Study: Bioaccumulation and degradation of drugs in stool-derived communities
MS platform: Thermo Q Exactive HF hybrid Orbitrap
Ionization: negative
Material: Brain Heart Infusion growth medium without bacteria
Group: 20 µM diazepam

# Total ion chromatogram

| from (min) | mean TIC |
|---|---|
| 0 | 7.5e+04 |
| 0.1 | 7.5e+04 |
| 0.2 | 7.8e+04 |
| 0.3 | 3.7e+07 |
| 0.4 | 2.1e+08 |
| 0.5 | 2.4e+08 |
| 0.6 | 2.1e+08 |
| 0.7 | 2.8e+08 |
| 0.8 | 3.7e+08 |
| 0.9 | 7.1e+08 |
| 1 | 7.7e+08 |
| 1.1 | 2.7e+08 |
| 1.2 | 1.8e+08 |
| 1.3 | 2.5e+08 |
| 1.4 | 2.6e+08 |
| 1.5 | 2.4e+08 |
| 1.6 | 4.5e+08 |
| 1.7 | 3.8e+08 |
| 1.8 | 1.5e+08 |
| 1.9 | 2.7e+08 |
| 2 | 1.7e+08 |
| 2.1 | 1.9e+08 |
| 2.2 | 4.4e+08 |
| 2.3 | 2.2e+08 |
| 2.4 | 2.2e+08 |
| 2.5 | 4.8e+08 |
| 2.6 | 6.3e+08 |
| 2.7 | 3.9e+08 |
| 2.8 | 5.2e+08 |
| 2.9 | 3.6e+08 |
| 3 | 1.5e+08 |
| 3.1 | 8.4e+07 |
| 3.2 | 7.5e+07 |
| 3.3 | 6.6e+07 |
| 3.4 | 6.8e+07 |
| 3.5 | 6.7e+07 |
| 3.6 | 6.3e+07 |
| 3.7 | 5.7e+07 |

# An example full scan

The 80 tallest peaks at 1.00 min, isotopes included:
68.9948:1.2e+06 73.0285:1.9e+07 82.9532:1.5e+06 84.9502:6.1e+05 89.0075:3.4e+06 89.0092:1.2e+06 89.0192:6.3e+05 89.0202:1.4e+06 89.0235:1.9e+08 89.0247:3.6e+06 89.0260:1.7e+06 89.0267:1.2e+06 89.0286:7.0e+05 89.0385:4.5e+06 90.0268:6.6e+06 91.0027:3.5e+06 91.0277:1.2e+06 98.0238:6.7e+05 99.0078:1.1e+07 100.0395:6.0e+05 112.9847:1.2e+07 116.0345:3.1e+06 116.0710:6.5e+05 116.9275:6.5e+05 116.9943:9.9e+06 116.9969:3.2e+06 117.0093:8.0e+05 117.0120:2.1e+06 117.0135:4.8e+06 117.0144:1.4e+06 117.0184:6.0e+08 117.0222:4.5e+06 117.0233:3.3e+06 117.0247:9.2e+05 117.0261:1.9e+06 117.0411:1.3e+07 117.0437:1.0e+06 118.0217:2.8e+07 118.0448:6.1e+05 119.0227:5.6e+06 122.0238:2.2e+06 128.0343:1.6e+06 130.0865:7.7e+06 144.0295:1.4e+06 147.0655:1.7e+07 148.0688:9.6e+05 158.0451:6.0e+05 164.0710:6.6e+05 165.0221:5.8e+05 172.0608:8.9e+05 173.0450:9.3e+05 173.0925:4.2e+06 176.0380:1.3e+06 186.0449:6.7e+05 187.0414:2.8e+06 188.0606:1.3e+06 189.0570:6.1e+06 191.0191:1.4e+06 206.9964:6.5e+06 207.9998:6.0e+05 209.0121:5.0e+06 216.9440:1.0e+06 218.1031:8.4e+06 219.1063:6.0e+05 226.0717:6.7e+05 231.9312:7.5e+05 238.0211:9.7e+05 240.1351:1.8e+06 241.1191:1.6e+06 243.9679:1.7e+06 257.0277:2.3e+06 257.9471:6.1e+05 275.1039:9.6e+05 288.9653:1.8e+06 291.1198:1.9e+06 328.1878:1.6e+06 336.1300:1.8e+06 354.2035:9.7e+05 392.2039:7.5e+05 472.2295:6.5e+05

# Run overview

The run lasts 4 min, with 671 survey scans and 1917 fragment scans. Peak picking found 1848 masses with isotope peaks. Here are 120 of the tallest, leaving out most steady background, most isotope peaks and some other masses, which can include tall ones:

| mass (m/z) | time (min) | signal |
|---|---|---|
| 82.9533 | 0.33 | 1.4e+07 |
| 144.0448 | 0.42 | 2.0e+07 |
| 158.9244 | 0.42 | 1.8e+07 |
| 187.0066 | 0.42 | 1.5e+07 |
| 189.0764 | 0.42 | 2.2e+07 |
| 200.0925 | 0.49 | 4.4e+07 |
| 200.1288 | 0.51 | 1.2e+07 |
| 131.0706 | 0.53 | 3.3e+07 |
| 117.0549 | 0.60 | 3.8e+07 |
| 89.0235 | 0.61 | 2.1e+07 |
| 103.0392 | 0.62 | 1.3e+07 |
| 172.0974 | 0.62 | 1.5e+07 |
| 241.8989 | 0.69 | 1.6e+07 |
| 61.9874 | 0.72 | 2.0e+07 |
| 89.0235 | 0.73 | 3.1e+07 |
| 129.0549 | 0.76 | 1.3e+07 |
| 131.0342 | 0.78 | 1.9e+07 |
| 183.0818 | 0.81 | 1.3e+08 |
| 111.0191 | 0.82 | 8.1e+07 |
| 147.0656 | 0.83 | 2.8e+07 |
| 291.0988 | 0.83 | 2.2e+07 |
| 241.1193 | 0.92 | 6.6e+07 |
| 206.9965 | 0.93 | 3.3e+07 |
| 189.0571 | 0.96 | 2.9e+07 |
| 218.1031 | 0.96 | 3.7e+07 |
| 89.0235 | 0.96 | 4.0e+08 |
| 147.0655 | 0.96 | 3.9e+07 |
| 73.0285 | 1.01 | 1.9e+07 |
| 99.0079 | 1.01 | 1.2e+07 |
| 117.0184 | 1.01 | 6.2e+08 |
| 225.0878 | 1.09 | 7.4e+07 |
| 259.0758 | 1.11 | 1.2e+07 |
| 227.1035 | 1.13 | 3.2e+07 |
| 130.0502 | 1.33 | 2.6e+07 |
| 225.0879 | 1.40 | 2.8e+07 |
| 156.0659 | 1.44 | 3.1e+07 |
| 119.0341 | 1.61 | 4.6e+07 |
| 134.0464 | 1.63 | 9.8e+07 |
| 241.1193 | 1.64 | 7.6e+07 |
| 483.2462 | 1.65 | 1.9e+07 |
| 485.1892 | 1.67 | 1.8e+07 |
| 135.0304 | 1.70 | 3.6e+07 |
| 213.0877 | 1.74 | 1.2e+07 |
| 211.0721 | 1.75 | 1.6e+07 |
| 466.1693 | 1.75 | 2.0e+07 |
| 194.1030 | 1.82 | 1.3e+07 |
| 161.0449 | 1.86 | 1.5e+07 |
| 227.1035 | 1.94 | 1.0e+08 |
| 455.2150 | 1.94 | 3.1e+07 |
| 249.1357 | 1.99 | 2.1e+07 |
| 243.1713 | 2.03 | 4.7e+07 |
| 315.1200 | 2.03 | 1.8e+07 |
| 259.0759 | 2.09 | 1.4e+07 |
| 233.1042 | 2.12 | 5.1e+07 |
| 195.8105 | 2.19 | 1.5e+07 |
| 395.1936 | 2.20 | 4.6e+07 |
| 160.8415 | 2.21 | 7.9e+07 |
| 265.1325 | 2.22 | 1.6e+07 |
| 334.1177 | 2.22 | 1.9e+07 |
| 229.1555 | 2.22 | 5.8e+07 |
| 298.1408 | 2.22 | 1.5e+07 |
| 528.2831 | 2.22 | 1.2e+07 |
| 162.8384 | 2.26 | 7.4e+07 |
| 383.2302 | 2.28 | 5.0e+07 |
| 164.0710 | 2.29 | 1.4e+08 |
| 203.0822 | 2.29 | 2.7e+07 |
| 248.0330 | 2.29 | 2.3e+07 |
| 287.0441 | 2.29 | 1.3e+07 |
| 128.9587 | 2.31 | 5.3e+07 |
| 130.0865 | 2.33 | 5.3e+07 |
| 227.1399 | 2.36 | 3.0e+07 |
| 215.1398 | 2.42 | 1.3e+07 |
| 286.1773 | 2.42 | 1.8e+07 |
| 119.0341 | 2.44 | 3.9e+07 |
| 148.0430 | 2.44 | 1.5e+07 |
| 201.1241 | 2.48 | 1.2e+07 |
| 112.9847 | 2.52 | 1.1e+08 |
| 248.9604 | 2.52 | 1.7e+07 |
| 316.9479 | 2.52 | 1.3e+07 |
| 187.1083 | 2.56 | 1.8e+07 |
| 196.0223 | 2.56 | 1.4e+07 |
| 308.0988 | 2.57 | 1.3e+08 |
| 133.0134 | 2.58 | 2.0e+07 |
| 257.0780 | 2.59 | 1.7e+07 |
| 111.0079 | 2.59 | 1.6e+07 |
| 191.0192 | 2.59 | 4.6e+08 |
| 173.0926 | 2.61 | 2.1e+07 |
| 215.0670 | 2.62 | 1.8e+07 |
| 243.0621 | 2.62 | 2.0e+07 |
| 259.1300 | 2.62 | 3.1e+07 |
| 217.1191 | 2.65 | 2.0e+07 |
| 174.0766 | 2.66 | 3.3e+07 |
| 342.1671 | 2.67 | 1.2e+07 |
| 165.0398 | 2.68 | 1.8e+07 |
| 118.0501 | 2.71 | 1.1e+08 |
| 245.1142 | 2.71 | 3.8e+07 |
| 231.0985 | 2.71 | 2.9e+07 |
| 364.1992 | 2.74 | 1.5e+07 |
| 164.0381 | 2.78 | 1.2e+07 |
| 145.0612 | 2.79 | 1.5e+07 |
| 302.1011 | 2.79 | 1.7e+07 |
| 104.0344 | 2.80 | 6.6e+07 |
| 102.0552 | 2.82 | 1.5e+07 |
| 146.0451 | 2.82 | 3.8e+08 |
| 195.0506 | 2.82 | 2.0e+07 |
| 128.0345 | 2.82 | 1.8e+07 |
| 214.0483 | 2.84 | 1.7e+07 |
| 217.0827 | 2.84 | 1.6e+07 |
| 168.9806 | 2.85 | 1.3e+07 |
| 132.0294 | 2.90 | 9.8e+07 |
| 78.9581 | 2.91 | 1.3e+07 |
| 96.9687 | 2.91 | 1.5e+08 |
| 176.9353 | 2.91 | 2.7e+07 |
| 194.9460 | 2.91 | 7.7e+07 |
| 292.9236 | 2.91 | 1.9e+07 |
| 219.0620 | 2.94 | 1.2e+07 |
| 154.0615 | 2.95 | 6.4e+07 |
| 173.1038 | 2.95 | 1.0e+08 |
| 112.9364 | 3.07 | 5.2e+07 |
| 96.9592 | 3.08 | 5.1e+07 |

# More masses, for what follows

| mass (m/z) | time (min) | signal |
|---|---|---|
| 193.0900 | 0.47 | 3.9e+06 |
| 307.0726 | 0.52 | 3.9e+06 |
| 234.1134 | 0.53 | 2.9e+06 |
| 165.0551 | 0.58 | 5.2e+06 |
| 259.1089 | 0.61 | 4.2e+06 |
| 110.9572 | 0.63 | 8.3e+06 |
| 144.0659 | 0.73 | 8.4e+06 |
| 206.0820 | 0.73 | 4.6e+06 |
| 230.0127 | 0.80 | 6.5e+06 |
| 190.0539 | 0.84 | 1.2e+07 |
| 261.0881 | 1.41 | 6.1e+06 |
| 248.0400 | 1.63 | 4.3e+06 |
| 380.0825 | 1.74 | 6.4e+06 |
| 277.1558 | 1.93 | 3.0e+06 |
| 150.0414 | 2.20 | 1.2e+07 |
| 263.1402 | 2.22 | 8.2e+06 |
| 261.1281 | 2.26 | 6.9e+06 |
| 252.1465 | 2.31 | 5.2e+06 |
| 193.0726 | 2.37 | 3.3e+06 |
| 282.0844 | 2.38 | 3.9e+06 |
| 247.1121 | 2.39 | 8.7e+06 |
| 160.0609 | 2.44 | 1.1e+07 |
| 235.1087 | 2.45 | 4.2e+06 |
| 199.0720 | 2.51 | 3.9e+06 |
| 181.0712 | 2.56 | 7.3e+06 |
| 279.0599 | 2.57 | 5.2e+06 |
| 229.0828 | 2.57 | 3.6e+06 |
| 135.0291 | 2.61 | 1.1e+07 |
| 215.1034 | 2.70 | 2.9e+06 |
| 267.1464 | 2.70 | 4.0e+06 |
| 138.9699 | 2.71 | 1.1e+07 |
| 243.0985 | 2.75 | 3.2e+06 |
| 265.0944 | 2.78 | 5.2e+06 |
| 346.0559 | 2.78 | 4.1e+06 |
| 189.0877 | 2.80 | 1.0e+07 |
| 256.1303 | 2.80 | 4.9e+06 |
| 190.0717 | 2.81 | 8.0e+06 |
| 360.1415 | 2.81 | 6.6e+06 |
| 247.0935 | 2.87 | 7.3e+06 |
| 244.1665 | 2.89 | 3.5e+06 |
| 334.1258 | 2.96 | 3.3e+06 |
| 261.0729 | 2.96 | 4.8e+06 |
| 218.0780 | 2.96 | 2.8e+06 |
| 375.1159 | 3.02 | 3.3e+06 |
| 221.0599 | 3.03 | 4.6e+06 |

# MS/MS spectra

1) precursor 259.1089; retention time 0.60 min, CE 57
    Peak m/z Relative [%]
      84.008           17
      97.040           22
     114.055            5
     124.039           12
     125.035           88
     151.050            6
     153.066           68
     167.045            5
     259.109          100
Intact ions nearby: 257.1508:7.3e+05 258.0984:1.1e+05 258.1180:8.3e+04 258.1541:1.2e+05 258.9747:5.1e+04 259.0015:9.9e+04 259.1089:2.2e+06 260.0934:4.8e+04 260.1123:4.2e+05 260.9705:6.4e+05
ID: [M-H]-, C14H16N2O3, O=C1C(Cc2ccc(O)cc2)N=C(O)C2CCCN12, cyclo(tyrosyl-prolyl) [level 2].
Annotated peaks: 259.109: C14H15N2O3- precursor; 153.066: C7H9N2O2- from *C1N=C(O)C2CCCN2C1=O; 125.035: C5H5N2O2- (loss of C9H10O); 124.039: C6H6NO2- (loss of C8H9NO); 97.040: C4H5N2O- (loss of C10H10O2); 84.008: C3H2NO2- (loss of C11H13NO)

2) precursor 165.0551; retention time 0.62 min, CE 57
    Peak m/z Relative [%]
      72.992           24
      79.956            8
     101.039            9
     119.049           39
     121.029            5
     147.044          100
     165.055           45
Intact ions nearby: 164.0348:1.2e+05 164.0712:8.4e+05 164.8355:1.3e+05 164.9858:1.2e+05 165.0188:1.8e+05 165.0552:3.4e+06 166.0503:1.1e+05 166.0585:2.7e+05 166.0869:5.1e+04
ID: [M-H]- of 3-phenyllactic acid (C9H10O3); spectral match. O=C(O)C(O)Cc1ccccc1.
Annotated peaks: 165.055: C9H9O3- precursor; 147.044: C9H7O2- (loss of H2O); 119.049: C8H7O- (loss of CH2O2); 101.039: C8H5- (loss of CH2O2 + H2O); 72.992: C2HO3- (loss of C7H8)

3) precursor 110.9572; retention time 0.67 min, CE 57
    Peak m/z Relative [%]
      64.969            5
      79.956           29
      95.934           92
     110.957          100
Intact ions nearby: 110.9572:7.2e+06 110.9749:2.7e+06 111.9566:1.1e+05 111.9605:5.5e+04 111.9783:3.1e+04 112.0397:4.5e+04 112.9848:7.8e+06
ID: Tentatively (sulfanylsulfonyl)methane, CS(=O)(=O)S (CH4O2S2, [M-H]-).
Structure candidates for CH4O2S2 [M-H]-, most likely first: (sulfanylsulfonyl)methane, CS(=O)(=O)S: 0.53; sulfinosulfanylmethane, CSS(=O)O: 0.14; none of these: 0.33
Annotated peaks: 110.957: CH3O2S2- precursor; 64.969: HO2S- (loss of CH2S)

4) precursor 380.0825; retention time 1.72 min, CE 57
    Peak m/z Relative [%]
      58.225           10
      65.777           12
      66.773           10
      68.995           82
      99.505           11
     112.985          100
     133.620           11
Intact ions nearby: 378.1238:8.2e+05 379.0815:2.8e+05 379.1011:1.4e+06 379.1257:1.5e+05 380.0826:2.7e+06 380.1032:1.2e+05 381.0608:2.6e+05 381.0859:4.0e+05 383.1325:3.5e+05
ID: Likely Adenosine, Nc1ncnc2c1ncn2C1OC(CO)C(O)C1O (C10H13N5O4, [M+CF3COO]-). Another ion of the same compound would help confirm this.
Annotated peaks: 112.985: C2F3O2-; 68.995: CF3-

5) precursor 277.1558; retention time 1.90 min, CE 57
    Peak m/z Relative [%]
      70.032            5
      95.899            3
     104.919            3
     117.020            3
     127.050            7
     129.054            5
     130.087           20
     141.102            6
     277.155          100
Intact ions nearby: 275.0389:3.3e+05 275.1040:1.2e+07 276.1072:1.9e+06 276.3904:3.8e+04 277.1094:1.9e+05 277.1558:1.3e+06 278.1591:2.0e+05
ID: [M-H]- of C15H22N2O3; a weak lead is H-Phe-Leu-OH, CC(C)CC(NC(=O)C(N)Cc1ccccc1)C(=O)O or something close to it. Class: Carboxylic acids and derivatives.
Structure candidates for C15H22N2O3 [M-H]-, most likely first: H-Phe-Leu-OH, CC(C)CC(NC(=O)C(N)Cc1ccccc1)C(=O)O: 0.27; Phenylalanylisoleucine, CCC(C)C(NC(=O)C(N)Cc1ccccc1)C(=O)O: 0.20; none of these: 0.53
Annotated peaks: 277.155: C15H21N2O3- precursor; 141.102: C7H13N2O- (loss of C8H8O2); 130.087: C6H12NO2- (loss of C9H9NO); 129.054: C6H9O3- (loss of C9H12N2); 127.050: C5H7N2O2- (loss of C10H14O)

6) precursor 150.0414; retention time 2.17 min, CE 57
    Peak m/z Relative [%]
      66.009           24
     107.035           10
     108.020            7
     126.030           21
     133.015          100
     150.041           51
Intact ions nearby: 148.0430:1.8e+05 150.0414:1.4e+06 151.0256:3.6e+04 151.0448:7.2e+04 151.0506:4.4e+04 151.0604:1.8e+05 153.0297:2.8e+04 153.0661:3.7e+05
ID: Level 2: guanine | C5H5N5O | [M-H]- | Nc1nc2nc[nH]c2c(=O)[nH]1.
Annotated peaks: 150.041: C5H4N5O- precursor; 108.020: C4H2N3O- (loss of CH2N2); 107.035: C4H3N4- (loss of HNCO)

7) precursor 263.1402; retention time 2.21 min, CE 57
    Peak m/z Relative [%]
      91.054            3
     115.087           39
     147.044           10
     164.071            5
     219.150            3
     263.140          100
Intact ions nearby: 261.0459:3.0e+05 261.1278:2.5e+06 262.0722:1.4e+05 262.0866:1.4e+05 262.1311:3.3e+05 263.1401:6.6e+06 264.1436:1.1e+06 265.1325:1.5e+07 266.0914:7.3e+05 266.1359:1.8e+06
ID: Neutral formula C14H20N2O3 ([M-H]-); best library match Valylphenylalanine, SMILES C(=O)(NC(Cc1ccccc1)C(=O)O)C(N)C(C)C.
Annotated peaks: 263.140: C14H19N2O3- precursor; 164.071: C9H10NO2- from *NC(Cc1ccccc1)C(=O)O; 147.044: C9H7O2- from *C(Cc1ccccc1)C(=O)O; 115.087: C5H11N2O- from *NC(=O)C(N)C(C)C; 91.054: C7H7- from *Cc1ccccc1

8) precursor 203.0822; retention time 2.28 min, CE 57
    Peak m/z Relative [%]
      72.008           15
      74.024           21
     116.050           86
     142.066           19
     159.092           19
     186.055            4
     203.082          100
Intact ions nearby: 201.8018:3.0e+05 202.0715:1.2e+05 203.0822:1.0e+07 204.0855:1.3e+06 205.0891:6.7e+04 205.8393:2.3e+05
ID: Tryptophan, C11H12N2O2, [M-H]-, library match (level 2). SMILES NC(Cc1c[nH]c2ccccc12)C(=O)O.
Annotated peaks: 203.082: C11H11N2O2- precursor; 186.055: C11H8NO2- (loss of NH3); 159.092: C10H11N2- (loss of CO2); 142.066: C10H8N- (loss of CH3NO2); 116.050: C8H6N- from *c1c[nH]c2ccccc12; 74.024: C2H4NO2- glycinate; 72.008: C2H2NO2- (loss of C9H9N)

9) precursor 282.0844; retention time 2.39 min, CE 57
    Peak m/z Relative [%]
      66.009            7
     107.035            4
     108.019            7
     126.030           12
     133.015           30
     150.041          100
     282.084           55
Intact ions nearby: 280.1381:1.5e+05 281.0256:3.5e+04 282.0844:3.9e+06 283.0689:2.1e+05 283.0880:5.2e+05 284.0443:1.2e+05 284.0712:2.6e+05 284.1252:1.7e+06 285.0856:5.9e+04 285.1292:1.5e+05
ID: Guanosine, C10H13N5O5, [M-H]-, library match (level 2). SMILES C1(O)C(CO)OC(n2cnc3c(=O)nc(N)[nH]c32)C1O.
Annotated peaks: 282.084: C10H12N5O5- precursor; 150.041: C5H4N5O- from *n1cnc2c(=O)nc(N)[nH]c21; 126.030: C4H4N3O2- (loss of C6H8N2O3); 108.019: C4H2N3O- (loss of C6H10N2O4); 107.035: C4H3N4- (loss of C6H9NO5)

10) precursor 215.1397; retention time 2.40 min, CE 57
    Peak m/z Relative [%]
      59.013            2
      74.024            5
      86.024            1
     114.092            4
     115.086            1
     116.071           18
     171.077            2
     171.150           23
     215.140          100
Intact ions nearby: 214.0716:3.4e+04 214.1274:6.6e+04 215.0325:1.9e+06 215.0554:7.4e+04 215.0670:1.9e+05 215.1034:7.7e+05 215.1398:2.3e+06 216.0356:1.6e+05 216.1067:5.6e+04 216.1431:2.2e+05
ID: [M-H]- of C10H20N2O3; a weak lead is Valylvaline, CC(C)C(N)C(=O)NC(C(=O)O)C(C)C or something close to it. Class: Carboxylic acids and derivatives. The spectrum may be mixed.
Annotated peaks: 215.140: C10H19N2O3- precursor; 171.150: C9H19N2O- (loss of CO2); 171.077: C7H11N2O3- (loss of C3H8); 116.071: C5H10NO2- (loss of C5H9NO); 115.086: C5H11N2O- (loss of C5H8O2); 114.092: C6H12NO- (loss of C4H7NO2); 86.024: C3H4NO2- (loss of C7H15NO); 74.024: C2H4NO2- (loss of C8H15NO); 59.013: C2H3O2- (loss of C8H16N2O)

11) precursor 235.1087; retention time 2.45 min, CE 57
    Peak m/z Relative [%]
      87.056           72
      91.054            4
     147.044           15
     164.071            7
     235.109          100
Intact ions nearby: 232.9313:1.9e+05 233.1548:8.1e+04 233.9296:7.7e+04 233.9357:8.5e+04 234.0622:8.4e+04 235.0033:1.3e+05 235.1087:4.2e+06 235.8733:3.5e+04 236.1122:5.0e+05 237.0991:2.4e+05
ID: [M-H]-, C12H16N2O3, CC(N)C(=O)NC(Cc1ccccc1)C(=O)O, Ala-phe [level 2].
Annotated peaks: 235.109: C12H15N2O3- precursor; 164.071: C9H10NO2- from *NC(Cc1ccccc1)C(=O)O; 147.044: C9H7O2- from *C(Cc1ccccc1)C(=O)O; 91.054: C7H7- from *Cc1ccccc1; 87.056: C3H7N2O- (loss of C9H8O2)

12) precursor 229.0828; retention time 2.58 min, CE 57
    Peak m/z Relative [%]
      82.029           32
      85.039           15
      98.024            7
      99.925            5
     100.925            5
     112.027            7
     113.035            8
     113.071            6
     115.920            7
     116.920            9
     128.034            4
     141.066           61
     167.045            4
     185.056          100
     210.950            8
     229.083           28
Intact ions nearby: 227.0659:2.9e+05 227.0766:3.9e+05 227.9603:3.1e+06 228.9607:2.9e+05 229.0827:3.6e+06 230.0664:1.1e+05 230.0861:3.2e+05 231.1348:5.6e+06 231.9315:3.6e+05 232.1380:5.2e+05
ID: Likely CC(O)C(NC(=O)C1CCC(=O)N1)C(=O)O or a close isomer (C9H14N2O5, [M-H]-).
Annotated peaks: 229.083: C9H13N2O5- precursor; 185.056: C7H9N2O4- (loss of C2H4O); 167.045: C7H7N2O3- (loss of C2H6O2); 141.066: C6H9N2O2- (loss of C3H4O3); 128.034: C5H6NO3- (loss of C4H7NO2); 113.071: C5H9N2O- (loss of C4H4O4); 113.035: C4H5N2O2- (loss of C5H8O3); 98.024: C4H4NO2- (loss of C5H9NO3); 85.039: C3H5N2O- (loss of C6H8O4); 82.029: C4H4NO- (loss of C5H9NO4)

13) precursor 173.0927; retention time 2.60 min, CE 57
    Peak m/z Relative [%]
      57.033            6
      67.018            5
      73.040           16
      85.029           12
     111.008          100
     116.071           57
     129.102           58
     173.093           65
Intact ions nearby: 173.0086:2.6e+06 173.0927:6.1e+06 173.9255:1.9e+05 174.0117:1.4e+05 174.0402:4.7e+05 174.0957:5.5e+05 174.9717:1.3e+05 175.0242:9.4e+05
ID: [M-H]- of C7H14N2O3; a weak lead is Gly-Val, CC(C)C(NC(=O)CN)C(=O)O or something close to it.
Annotated peaks: 173.093: C7H13N2O3- precursor; 129.102: C6H13N2O- (loss of CO2); 116.071: C5H10NO2- (loss of C2H3NO); 85.029: C4H5O2- (loss of C3H8N2O); 73.040: C2H5N2O- (loss of C5H8O2); 67.018: C4H3O- (loss of C3H10N2O2); 57.033: C3H5O- (loss of C4H8N2O2)

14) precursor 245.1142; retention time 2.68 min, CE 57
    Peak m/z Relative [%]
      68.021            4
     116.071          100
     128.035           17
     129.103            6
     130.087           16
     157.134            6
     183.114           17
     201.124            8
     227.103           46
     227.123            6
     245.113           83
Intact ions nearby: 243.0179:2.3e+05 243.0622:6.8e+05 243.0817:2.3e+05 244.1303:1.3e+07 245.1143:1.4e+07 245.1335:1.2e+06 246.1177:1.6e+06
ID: Level 3: C10H18N2O5 | [M-H]- | Val-Glu or isomer | CC(C)C(N)C(=O)NC(CCC(=O)O)C(=O)O.
Annotated peaks: 245.113: C10H17N2O5- precursor; 227.103: C10H15N2O4- (loss of H2O); 201.124: C9H17N2O3- (loss of CO2); 183.114: C9H15N2O2- (loss of CH2O3); 157.134: C8H17N2O- (loss of C2O4); 128.035: C5H6NO3- (loss of C5H11NO2); 116.071: C5H10NO2- (loss of C5H7NO3)

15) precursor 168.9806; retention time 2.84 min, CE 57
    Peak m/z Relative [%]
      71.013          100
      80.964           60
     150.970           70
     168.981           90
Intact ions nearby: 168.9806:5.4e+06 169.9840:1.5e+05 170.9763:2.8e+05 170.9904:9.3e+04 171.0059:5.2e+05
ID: Likely 3-sulfolactic acid, O=C(O)C(O)CS(=O)(=O)O (C3H6O6S, [M-H]-).
Structure candidates for C3H6O6S [M-H]-, most likely first: 3-sulfolactic acid, O=C(O)C(O)CS(=O)(=O)O: 0.77; none of these: 0.23
Annotated peaks: 168.981: C3H5O6S- precursor; 150.970: C3H3O5S- (loss of H2O); 80.964: HO3S- (loss of C3H4O3); 71.013: C3H3O2- (loss of H2O4S)

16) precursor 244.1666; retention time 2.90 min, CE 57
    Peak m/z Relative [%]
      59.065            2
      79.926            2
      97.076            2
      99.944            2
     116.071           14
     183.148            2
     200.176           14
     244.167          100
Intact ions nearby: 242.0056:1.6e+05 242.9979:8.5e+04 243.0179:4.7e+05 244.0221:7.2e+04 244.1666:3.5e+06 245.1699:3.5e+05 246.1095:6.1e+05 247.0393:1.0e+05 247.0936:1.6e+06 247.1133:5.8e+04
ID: [M-H]- of C11H23N3O3; a weak lead is Lysylvaline, CC(C)C(NC(=O)C(N)CCCCN)C(=O)O or something close to it.
Annotated peaks: 244.167: C11H22N3O3- precursor; 200.176: C10H22N3O- (loss of CO2); 183.148: C10H19N2O- (loss of CH3NO2); 116.071: C5H10NO2- (loss of C6H12N2O); 97.076: C5H9N2- (loss of C6H13NO3)

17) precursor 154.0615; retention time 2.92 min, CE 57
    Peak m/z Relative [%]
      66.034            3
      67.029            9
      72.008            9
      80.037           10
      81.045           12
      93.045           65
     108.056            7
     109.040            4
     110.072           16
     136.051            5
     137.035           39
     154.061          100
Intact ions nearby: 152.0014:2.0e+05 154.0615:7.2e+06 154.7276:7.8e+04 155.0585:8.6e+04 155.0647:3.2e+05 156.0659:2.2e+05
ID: Putatively histidine (C6H9N3O2, [M-H]-): NC(Cc1cnc[nH]1)C(=O)O.
Annotated peaks: 154.061: C6H8N3O2- precursor; 137.035: C6H5N2O2- (loss of NH3); 136.051: C6H6N3O- (loss of H2O); 110.072: C5H8N3- (loss of CO2); 109.040: C5H5N2O- (loss of CH3NO); 108.056: C5H6N3- (loss of CH2O2); 93.045: C5H5N2- (loss of CH3NO2); 81.045: C4H5N2- from *Cc1cnc[nH]1; 72.008: C2H2NO2- (loss of C4H6N2); 67.029: C3H3N2- (loss of C3H5NO2); 66.034: C4H4N- (loss of C2H4N2O2)

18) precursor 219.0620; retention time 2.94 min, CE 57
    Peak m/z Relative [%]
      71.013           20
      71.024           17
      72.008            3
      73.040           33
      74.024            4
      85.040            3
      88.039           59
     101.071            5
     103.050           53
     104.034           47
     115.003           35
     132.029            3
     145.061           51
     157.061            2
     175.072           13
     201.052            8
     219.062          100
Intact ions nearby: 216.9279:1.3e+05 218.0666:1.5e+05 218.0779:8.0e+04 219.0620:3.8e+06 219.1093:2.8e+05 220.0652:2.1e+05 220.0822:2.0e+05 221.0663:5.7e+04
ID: [M-H]- of C7H12N2O6; a weak lead is H-ser-asp-oh, NC(CO)C(=O)NC(CC(=O)O)C(=O)O or something close to it.
Annotated peaks: 219.062: C7H11N2O6- precursor; 201.052: C7H9N2O5- (loss of H2O); 175.072: C6H11N2O4- (loss of CO2); 157.061: C6H9N2O3- (loss of CH2O3); 145.061: C5H9N2O3- (loss of C2H2O3); 132.029: C4H6NO4- (loss of C3H5NO2); 115.003: C4H3O4- (loss of C3H8N2O2); 104.034: C3H6NO3- (loss of C4H5NO3); 103.050: C3H7N2O2- (loss of C4H4O4); 101.071: C4H9N2O- (loss of C3H2O5); 88.039: C3H6NO2- (loss of C4H5NO4); 85.040: C3H5N2O- (loss of C4H6O5); 74.024: C2H4NO2- (loss of C5H7NO4); 73.040: C2H5N2O- (loss of C5H6O5); 72.008: C2H2NO2- (loss of C5H9NO4); 71.024: C2H3N2O- (loss of C5H8O5); 71.013: C3H3O2- (loss of C4H8N2O4)

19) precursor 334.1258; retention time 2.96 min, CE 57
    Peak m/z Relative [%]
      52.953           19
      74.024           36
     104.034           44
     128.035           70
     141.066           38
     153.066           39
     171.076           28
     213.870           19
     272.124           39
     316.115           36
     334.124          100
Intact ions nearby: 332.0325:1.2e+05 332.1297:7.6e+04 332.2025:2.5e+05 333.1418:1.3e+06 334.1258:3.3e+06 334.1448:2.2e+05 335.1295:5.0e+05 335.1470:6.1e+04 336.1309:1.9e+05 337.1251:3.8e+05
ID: [M-H]- of C12H21N3O8; a weak lead is Thr-Glu-Ser, CC(O)C(N)C(=O)NC(CCC(=O)O)C(=O)NC(CO)C(=O)O or something close to it. Class: Polypeptides.
Annotated peaks: 334.124: C12H20N3O8- precursor; 316.115: C12H18N3O7- (loss of H2O); 272.124: C11H18N3O5- (loss of CH2O3); 171.076: C7H11N2O3- (loss of C5H9NO5); 153.066: C7H9N2O2- (loss of C5H11NO6); 141.066: C6H9N2O2- (loss of C6H11NO6); 128.035: C5H6NO3-; 104.034: C3H6NO3-; 74.024: C2H4NO2-

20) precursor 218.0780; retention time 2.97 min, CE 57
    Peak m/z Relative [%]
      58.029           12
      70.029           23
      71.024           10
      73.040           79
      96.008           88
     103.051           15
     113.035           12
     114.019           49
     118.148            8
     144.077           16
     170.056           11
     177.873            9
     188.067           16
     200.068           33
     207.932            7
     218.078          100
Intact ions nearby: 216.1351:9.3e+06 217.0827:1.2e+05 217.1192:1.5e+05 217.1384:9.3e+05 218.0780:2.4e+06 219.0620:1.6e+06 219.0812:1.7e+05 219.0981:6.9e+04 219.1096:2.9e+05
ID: [M-H]- of C7H13N3O5; a weak lead is Ser-Asn, NC(=O)CC(NC(=O)C(N)CO)C(=O)O or something close to it.
Annotated peaks: 218.078: C7H12N3O5- precursor; 188.067: C6H10N3O4- (loss of CH2O); 170.056: C6H8N3O3- (loss of CH4O2); 144.077: C5H10N3O2- (loss of C2H2O3); 114.019: C4H4NO3- (loss of C3H8N2O2); 113.035: C4H5N2O2- (loss of C3H7NO3); 103.051: C3H7N2O2- (loss of C4H5NO3); 96.008: C4H2NO2- (loss of C3H10N2O3); 73.040: C2H5N2O- (loss of C5H7NO4); 71.024: C2H3N2O- (loss of C5H9NO4); 70.029: C3H4NO- (loss of C4H8N2O4); 58.029: C2H4NO- (loss of C5H8N2O4)

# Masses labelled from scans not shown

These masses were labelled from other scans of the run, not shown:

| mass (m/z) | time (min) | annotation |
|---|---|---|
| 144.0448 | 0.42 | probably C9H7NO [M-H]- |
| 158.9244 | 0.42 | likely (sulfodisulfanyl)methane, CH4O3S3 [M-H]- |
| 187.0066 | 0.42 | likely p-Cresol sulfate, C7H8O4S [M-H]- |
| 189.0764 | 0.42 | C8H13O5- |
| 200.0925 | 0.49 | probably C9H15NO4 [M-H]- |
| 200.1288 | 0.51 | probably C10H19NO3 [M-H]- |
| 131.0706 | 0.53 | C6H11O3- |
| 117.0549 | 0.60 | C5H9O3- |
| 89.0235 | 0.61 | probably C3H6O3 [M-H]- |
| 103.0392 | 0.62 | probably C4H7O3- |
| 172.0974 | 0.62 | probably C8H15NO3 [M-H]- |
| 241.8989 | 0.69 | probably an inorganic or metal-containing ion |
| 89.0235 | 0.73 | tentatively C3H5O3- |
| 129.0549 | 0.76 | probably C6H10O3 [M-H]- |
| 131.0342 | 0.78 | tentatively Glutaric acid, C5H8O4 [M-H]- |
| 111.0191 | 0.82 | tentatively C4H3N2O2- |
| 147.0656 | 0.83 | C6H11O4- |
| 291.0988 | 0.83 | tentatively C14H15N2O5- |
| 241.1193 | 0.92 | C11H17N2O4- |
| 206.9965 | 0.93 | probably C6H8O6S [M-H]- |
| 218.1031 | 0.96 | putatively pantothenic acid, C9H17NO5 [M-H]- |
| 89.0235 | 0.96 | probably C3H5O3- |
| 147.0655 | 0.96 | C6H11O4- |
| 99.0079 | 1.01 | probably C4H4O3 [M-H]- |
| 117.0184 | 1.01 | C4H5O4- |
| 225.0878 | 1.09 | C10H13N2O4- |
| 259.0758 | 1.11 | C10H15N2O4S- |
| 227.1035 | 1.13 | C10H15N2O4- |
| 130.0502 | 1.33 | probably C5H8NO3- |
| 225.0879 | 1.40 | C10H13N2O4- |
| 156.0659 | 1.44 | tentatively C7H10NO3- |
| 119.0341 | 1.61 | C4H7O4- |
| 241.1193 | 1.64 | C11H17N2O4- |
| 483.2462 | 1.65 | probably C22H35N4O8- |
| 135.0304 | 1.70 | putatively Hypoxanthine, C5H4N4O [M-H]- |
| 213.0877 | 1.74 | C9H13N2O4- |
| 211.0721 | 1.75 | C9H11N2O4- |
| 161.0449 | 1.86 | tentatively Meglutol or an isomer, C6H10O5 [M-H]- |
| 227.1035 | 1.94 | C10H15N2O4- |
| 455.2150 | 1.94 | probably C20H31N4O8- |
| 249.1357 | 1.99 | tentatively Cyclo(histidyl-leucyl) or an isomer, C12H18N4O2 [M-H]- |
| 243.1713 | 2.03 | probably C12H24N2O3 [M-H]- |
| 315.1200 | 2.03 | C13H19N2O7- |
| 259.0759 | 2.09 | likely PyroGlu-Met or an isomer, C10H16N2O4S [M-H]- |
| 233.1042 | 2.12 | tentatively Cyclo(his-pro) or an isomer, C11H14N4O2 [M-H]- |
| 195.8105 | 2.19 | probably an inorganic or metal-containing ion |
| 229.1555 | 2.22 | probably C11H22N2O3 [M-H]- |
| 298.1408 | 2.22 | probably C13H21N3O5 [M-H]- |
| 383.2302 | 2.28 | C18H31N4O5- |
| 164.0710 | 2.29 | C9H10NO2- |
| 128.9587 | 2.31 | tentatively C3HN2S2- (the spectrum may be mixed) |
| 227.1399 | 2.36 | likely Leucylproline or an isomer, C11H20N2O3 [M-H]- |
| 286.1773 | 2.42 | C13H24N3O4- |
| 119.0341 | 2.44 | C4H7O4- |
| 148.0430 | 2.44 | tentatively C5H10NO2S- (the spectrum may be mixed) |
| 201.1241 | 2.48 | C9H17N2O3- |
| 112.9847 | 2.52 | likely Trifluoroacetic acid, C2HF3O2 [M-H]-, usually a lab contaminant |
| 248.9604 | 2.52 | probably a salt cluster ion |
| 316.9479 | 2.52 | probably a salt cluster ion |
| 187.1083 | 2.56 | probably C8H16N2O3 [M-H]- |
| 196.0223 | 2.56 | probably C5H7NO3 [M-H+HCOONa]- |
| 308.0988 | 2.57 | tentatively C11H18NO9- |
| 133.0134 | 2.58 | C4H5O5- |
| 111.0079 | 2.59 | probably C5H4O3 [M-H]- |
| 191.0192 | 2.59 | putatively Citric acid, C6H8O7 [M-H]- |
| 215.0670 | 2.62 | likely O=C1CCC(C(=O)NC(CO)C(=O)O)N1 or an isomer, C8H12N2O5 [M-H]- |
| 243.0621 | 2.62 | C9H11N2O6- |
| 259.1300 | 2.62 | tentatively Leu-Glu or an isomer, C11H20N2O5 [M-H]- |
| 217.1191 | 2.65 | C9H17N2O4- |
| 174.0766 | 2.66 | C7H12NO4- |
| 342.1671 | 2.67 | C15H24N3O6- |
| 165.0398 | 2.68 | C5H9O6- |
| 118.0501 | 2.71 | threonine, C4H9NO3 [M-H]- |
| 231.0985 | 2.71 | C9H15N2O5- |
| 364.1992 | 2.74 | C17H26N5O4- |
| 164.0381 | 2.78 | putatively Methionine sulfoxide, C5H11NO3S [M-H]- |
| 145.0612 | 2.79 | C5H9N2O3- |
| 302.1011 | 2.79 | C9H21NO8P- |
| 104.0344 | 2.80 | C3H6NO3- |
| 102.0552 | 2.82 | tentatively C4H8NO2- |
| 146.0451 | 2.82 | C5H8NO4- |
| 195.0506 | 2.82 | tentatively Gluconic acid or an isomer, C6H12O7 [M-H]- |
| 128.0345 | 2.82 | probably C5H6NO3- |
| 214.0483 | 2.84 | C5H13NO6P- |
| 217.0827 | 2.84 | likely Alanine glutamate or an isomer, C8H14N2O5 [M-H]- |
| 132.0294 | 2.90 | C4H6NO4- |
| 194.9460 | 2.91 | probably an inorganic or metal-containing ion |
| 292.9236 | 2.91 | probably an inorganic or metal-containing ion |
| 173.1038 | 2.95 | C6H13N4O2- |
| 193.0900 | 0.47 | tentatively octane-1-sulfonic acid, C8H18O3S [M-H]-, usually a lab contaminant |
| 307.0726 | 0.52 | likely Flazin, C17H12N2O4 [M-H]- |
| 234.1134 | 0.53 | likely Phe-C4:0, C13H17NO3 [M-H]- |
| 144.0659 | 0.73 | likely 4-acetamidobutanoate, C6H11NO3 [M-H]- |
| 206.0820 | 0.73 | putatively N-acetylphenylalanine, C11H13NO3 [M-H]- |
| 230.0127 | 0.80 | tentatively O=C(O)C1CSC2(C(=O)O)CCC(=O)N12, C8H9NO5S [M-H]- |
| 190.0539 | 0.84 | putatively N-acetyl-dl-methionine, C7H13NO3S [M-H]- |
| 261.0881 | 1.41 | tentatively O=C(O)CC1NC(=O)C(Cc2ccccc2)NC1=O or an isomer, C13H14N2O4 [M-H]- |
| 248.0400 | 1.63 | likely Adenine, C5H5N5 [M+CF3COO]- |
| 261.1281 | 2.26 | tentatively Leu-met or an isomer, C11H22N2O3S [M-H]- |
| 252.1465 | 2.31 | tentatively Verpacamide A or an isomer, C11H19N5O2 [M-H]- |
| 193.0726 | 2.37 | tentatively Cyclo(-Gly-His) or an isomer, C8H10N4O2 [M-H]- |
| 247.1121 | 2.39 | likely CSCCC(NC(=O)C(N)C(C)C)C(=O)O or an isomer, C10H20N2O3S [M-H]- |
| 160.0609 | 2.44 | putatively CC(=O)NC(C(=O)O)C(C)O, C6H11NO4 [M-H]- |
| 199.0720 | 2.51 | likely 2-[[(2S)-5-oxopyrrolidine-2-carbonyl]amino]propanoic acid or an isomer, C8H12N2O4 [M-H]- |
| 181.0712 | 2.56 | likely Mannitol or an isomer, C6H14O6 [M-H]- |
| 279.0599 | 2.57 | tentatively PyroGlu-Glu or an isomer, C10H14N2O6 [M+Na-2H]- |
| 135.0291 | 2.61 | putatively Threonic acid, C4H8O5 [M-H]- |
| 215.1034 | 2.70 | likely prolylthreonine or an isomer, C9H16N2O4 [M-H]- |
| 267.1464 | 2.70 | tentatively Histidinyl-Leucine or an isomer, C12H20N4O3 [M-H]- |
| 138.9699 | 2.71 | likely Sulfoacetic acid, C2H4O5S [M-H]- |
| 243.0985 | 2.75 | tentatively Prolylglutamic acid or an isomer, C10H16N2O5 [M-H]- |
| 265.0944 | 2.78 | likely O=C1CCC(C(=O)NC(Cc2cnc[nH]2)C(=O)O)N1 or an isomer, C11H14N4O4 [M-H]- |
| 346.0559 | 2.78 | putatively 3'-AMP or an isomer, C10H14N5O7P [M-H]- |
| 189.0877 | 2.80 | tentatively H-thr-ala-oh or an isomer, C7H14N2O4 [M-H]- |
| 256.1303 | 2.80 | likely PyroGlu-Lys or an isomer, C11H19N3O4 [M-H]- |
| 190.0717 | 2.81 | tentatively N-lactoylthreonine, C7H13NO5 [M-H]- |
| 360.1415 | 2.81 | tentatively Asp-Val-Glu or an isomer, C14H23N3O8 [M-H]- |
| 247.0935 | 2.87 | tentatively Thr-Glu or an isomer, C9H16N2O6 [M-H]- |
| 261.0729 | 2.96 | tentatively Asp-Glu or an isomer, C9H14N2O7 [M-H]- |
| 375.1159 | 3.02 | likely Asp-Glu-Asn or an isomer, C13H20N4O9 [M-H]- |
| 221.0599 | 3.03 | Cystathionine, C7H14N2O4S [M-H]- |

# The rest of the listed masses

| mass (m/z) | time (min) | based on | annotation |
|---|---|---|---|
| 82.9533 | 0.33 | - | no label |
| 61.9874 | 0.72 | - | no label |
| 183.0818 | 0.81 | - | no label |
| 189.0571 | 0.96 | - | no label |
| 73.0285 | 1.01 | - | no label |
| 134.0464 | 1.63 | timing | probably [M-H]- of the molecule that gives 248.0400 (likely Adenine) |
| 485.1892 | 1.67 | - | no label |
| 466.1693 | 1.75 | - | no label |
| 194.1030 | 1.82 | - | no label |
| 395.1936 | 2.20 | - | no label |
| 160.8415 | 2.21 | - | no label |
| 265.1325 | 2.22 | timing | probably [M+Cl]- of the molecule that gives 229.1555 (C11H22N2O3) |
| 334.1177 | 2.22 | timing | probably [M+Cl]- of the molecule that gives 298.1408 (C13H21N3O5) |
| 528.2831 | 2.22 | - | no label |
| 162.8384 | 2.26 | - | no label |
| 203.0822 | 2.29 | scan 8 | putatively Tryptophan, C11H12N2O2 [M-H]- |
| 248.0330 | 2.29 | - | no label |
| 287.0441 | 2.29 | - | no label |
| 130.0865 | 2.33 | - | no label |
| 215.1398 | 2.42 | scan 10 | tentatively Valylvaline or an isomer, C10H20N2O3 [M-H]- (the spectrum may be mixed) |
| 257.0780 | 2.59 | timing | probably [M-H]- of the molecule that gives 279.0599 (tentatively PyroGlu-Glu or an isomer) |
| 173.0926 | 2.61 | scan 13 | tentatively Gly-Val or an isomer, C7H14N2O3 [M-H]- |
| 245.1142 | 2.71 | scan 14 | tentatively Val-Glu or an isomer, C10H18N2O5 [M-H]- |
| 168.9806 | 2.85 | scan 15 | likely 3-sulfolactic acid, C3H6O6S [M-H]- |
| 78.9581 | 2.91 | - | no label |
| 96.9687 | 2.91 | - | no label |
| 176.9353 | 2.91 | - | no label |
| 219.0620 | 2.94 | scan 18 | tentatively H-ser-asp-oh or an isomer, C7H12N2O6 [M-H]- |
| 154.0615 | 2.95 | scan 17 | putatively histidine, C6H9N3O2 [M-H]- |
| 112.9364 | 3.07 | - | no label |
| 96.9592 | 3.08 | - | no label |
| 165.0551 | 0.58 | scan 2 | putatively 3-phenyllactic acid, C9H10O3 [M-H]- |
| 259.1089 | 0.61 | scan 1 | putatively cyclo(tyrosyl-prolyl), C14H16N2O3 [M-H]- |
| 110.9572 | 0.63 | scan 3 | tentatively (sulfanylsulfonyl)methane, CH4O2S2 [M-H]- |
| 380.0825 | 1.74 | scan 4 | likely Adenosine, C10H13N5O4 [M+CF3COO]- |
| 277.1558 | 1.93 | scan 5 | tentatively H-Phe-Leu-OH or an isomer, C15H22N2O3 [M-H]- |
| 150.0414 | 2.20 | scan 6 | putatively guanine, C5H5N5O [M-H]- |
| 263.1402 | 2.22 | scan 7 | putatively Valylphenylalanine, C14H20N2O3 [M-H]- |
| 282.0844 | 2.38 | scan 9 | putatively Guanosine, C10H13N5O5 [M-H]- |
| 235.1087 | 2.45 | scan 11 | putatively Ala-phe, C12H16N2O3 [M-H]- |
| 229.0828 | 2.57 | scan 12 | likely CC(O)C(NC(=O)C1CCC(=O)N1)C(=O)O or an isomer, C9H14N2O5 [M-H]- |
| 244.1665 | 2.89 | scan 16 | tentatively Lysylvaline or an isomer, C11H23N3O3 [M-H]- |
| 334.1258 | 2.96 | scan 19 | tentatively Thr-Glu-Ser or an isomer, C12H21N3O8 [M-H]- |
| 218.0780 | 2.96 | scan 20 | tentatively Ser-Asn or an isomer, C7H13N3O5 [M-H]- |

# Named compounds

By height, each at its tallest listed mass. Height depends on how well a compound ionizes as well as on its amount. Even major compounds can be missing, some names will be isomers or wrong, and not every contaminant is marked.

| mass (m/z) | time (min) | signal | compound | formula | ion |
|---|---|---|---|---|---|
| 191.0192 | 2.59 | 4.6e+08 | putatively Citric acid | C6H8O7 | [M-H]- |
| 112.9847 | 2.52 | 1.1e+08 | likely Trifluoroacetic acid, usually a lab contaminant | C2HF3O2 | [M-H]- |
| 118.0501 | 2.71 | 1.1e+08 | threonine | C4H9NO3 | [M-H]- |
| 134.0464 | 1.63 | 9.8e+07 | likely Adenine | C5H5N5 | probably [M-H]- |
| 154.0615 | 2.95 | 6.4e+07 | putatively histidine | C6H9N3O2 | [M-H]- |
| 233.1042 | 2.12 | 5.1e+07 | tentatively Cyclo(his-pro) or an isomer | C11H14N4O2 | [M-H]- |
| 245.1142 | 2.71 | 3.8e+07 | tentatively Val-Glu or an isomer | C10H18N2O5 | [M-H]- |
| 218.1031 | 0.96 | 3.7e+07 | putatively pantothenic acid | C9H17NO5 | [M-H]- |
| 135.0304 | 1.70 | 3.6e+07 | putatively Hypoxanthine | C5H4N4O | [M-H]- |
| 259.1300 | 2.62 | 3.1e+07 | tentatively Leu-Glu or an isomer | C11H20N2O5 | [M-H]- |
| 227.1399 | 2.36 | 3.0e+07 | likely Leucylproline or an isomer | C11H20N2O3 | [M-H]- |
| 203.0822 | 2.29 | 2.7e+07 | putatively Tryptophan | C11H12N2O2 | [M-H]- |
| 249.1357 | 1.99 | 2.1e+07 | tentatively Cyclo(histidyl-leucyl) or an isomer | C12H18N4O2 | [M-H]- |
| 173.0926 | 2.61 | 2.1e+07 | tentatively Gly-Val or an isomer | C7H14N2O3 | [M-H]- |
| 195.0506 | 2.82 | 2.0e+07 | tentatively Gluconic acid or an isomer | C6H12O7 | [M-H]- |
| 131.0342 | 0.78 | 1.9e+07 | tentatively Glutaric acid | C5H8O4 | [M-H]- |
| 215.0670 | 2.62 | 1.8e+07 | likely O=C1CCC(C(=O)NC(CO)C(=O)O)N1 or an isomer | C8H12N2O5 | [M-H]- |
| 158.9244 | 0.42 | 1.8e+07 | likely (sulfodisulfanyl)methane | CH4O3S3 | [M-H]- |
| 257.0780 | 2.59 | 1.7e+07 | tentatively PyroGlu-Glu or an isomer | C10H14N2O6 | probably [M-H]- |
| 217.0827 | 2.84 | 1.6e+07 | likely Alanine glutamate or an isomer | C8H14N2O5 | [M-H]- |
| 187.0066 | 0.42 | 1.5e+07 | likely p-Cresol sulfate | C7H8O4S | [M-H]- |
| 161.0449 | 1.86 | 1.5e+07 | tentatively Meglutol or an isomer | C6H10O5 | [M-H]- |
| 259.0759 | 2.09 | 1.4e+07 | likely PyroGlu-Met or an isomer | C10H16N2O4S | [M-H]- |
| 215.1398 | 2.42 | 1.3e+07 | tentatively Valylvaline or an isomer (the spectrum may be mixed) | C10H20N2O3 | [M-H]- |
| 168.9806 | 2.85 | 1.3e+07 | likely 3-sulfolactic acid | C3H6O6S | [M-H]- |
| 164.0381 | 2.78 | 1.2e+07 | putatively Methionine sulfoxide | C5H11NO3S | [M-H]- |
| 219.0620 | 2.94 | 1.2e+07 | tentatively H-ser-asp-oh or an isomer | C7H12N2O6 | [M-H]- |
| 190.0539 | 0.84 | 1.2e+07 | putatively N-acetyl-dl-methionine | C7H13NO3S | [M-H]- |
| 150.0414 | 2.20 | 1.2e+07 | putatively guanine | C5H5N5O | [M-H]- |
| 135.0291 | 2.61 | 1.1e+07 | putatively Threonic acid | C4H8O5 | [M-H]- |
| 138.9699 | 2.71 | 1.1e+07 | likely Sulfoacetic acid | C2H4O5S | [M-H]- |
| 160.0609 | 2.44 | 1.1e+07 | putatively CC(=O)NC(C(=O)O)C(C)O | C6H11NO4 | [M-H]- |
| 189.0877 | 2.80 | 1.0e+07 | tentatively H-thr-ala-oh or an isomer | C7H14N2O4 | [M-H]- |
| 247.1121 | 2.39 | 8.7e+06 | likely CSCCC(NC(=O)C(N)C(C)C)C(=O)O or an isomer | C10H20N2O3S | [M-H]- |
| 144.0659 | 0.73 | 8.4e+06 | likely 4-acetamidobutanoate | C6H11NO3 | [M-H]- |
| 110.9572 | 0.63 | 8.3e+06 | tentatively (sulfanylsulfonyl)methane | CH4O2S2 | [M-H]- |
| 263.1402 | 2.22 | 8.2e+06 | putatively Valylphenylalanine | C14H20N2O3 | [M-H]- |
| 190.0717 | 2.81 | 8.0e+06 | tentatively N-lactoylthreonine | C7H13NO5 | [M-H]- |
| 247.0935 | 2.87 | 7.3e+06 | tentatively Thr-Glu or an isomer | C9H16N2O6 | [M-H]- |
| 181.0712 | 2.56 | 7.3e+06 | likely Mannitol or an isomer | C6H14O6 | [M-H]- |
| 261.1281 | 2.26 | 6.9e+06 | tentatively Leu-met or an isomer | C11H22N2O3S | [M-H]- |
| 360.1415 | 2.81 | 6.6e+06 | tentatively Asp-Val-Glu or an isomer | C14H23N3O8 | [M-H]- |
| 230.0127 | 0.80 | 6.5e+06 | tentatively O=C(O)C1CSC2(C(=O)O)CCC(=O)N12 | C8H9NO5S | [M-H]- |
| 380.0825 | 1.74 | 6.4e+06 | likely Adenosine | C10H13N5O4 | [M+CF3COO]- |
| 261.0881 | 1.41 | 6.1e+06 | tentatively O=C(O)CC1NC(=O)C(Cc2ccccc2)NC1=O or an isomer | C13H14N2O4 | [M-H]- |
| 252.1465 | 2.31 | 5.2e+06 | tentatively Verpacamide A or an isomer | C11H19N5O2 | [M-H]- |
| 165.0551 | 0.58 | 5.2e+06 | putatively 3-phenyllactic acid | C9H10O3 | [M-H]- |
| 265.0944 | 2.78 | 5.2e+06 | likely O=C1CCC(C(=O)NC(Cc2cnc[nH]2)C(=O)O)N1 or an isomer | C11H14N4O4 | [M-H]- |
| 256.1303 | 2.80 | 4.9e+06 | likely PyroGlu-Lys or an isomer | C11H19N3O4 | [M-H]- |
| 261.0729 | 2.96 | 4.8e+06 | tentatively Asp-Glu or an isomer | C9H14N2O7 | [M-H]- |
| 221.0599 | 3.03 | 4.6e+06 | Cystathionine | C7H14N2O4S | [M-H]- |
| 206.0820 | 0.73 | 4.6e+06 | putatively N-acetylphenylalanine | C11H13NO3 | [M-H]- |
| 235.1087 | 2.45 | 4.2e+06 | putatively Ala-phe | C12H16N2O3 | [M-H]- |
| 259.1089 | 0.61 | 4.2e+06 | putatively cyclo(tyrosyl-prolyl) | C14H16N2O3 | [M-H]- |
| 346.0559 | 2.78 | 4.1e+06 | putatively 3'-AMP or an isomer | C10H14N5O7P | [M-H]- |
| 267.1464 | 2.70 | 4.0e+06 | tentatively Histidinyl-Leucine or an isomer | C12H20N4O3 | [M-H]- |
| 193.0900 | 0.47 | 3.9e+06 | tentatively octane-1-sulfonic acid, usually a lab contaminant | C8H18O3S | [M-H]- |
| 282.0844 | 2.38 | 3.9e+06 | putatively Guanosine | C10H13N5O5 | [M-H]- |
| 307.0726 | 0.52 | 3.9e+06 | likely Flazin | C17H12N2O4 | [M-H]- |
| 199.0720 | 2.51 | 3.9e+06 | likely 2-[[(2S)-5-oxopyrrolidine-2-carbonyl]amino]propanoic acid or an isomer | C8H12N2O4 | [M-H]- |
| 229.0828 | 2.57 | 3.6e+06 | likely CC(O)C(NC(=O)C1CCC(=O)N1)C(=O)O or an isomer | C9H14N2O5 | [M-H]- |
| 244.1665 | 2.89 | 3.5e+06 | tentatively Lysylvaline or an isomer | C11H23N3O3 | [M-H]- |
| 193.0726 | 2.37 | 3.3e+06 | tentatively Cyclo(-Gly-His) or an isomer | C8H10N4O2 | [M-H]- |
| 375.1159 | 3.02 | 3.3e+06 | likely Asp-Glu-Asn or an isomer | C13H20N4O9 | [M-H]- |
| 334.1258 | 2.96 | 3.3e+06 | tentatively Thr-Glu-Ser or an isomer | C12H21N3O8 | [M-H]- |
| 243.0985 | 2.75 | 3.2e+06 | tentatively Prolylglutamic acid or an isomer | C10H16N2O5 | [M-H]- |
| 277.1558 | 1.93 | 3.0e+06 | tentatively H-Phe-Leu-OH or an isomer | C15H22N2O3 | [M-H]- |
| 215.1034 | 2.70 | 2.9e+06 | likely prolylthreonine or an isomer | C9H16N2O4 | [M-H]- |
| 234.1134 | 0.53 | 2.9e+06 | likely Phe-C4:0 | C13H17NO3 | [M-H]- |
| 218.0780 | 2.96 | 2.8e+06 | tentatively Ser-Asn or an isomer | C7H13N3O5 | [M-H]- |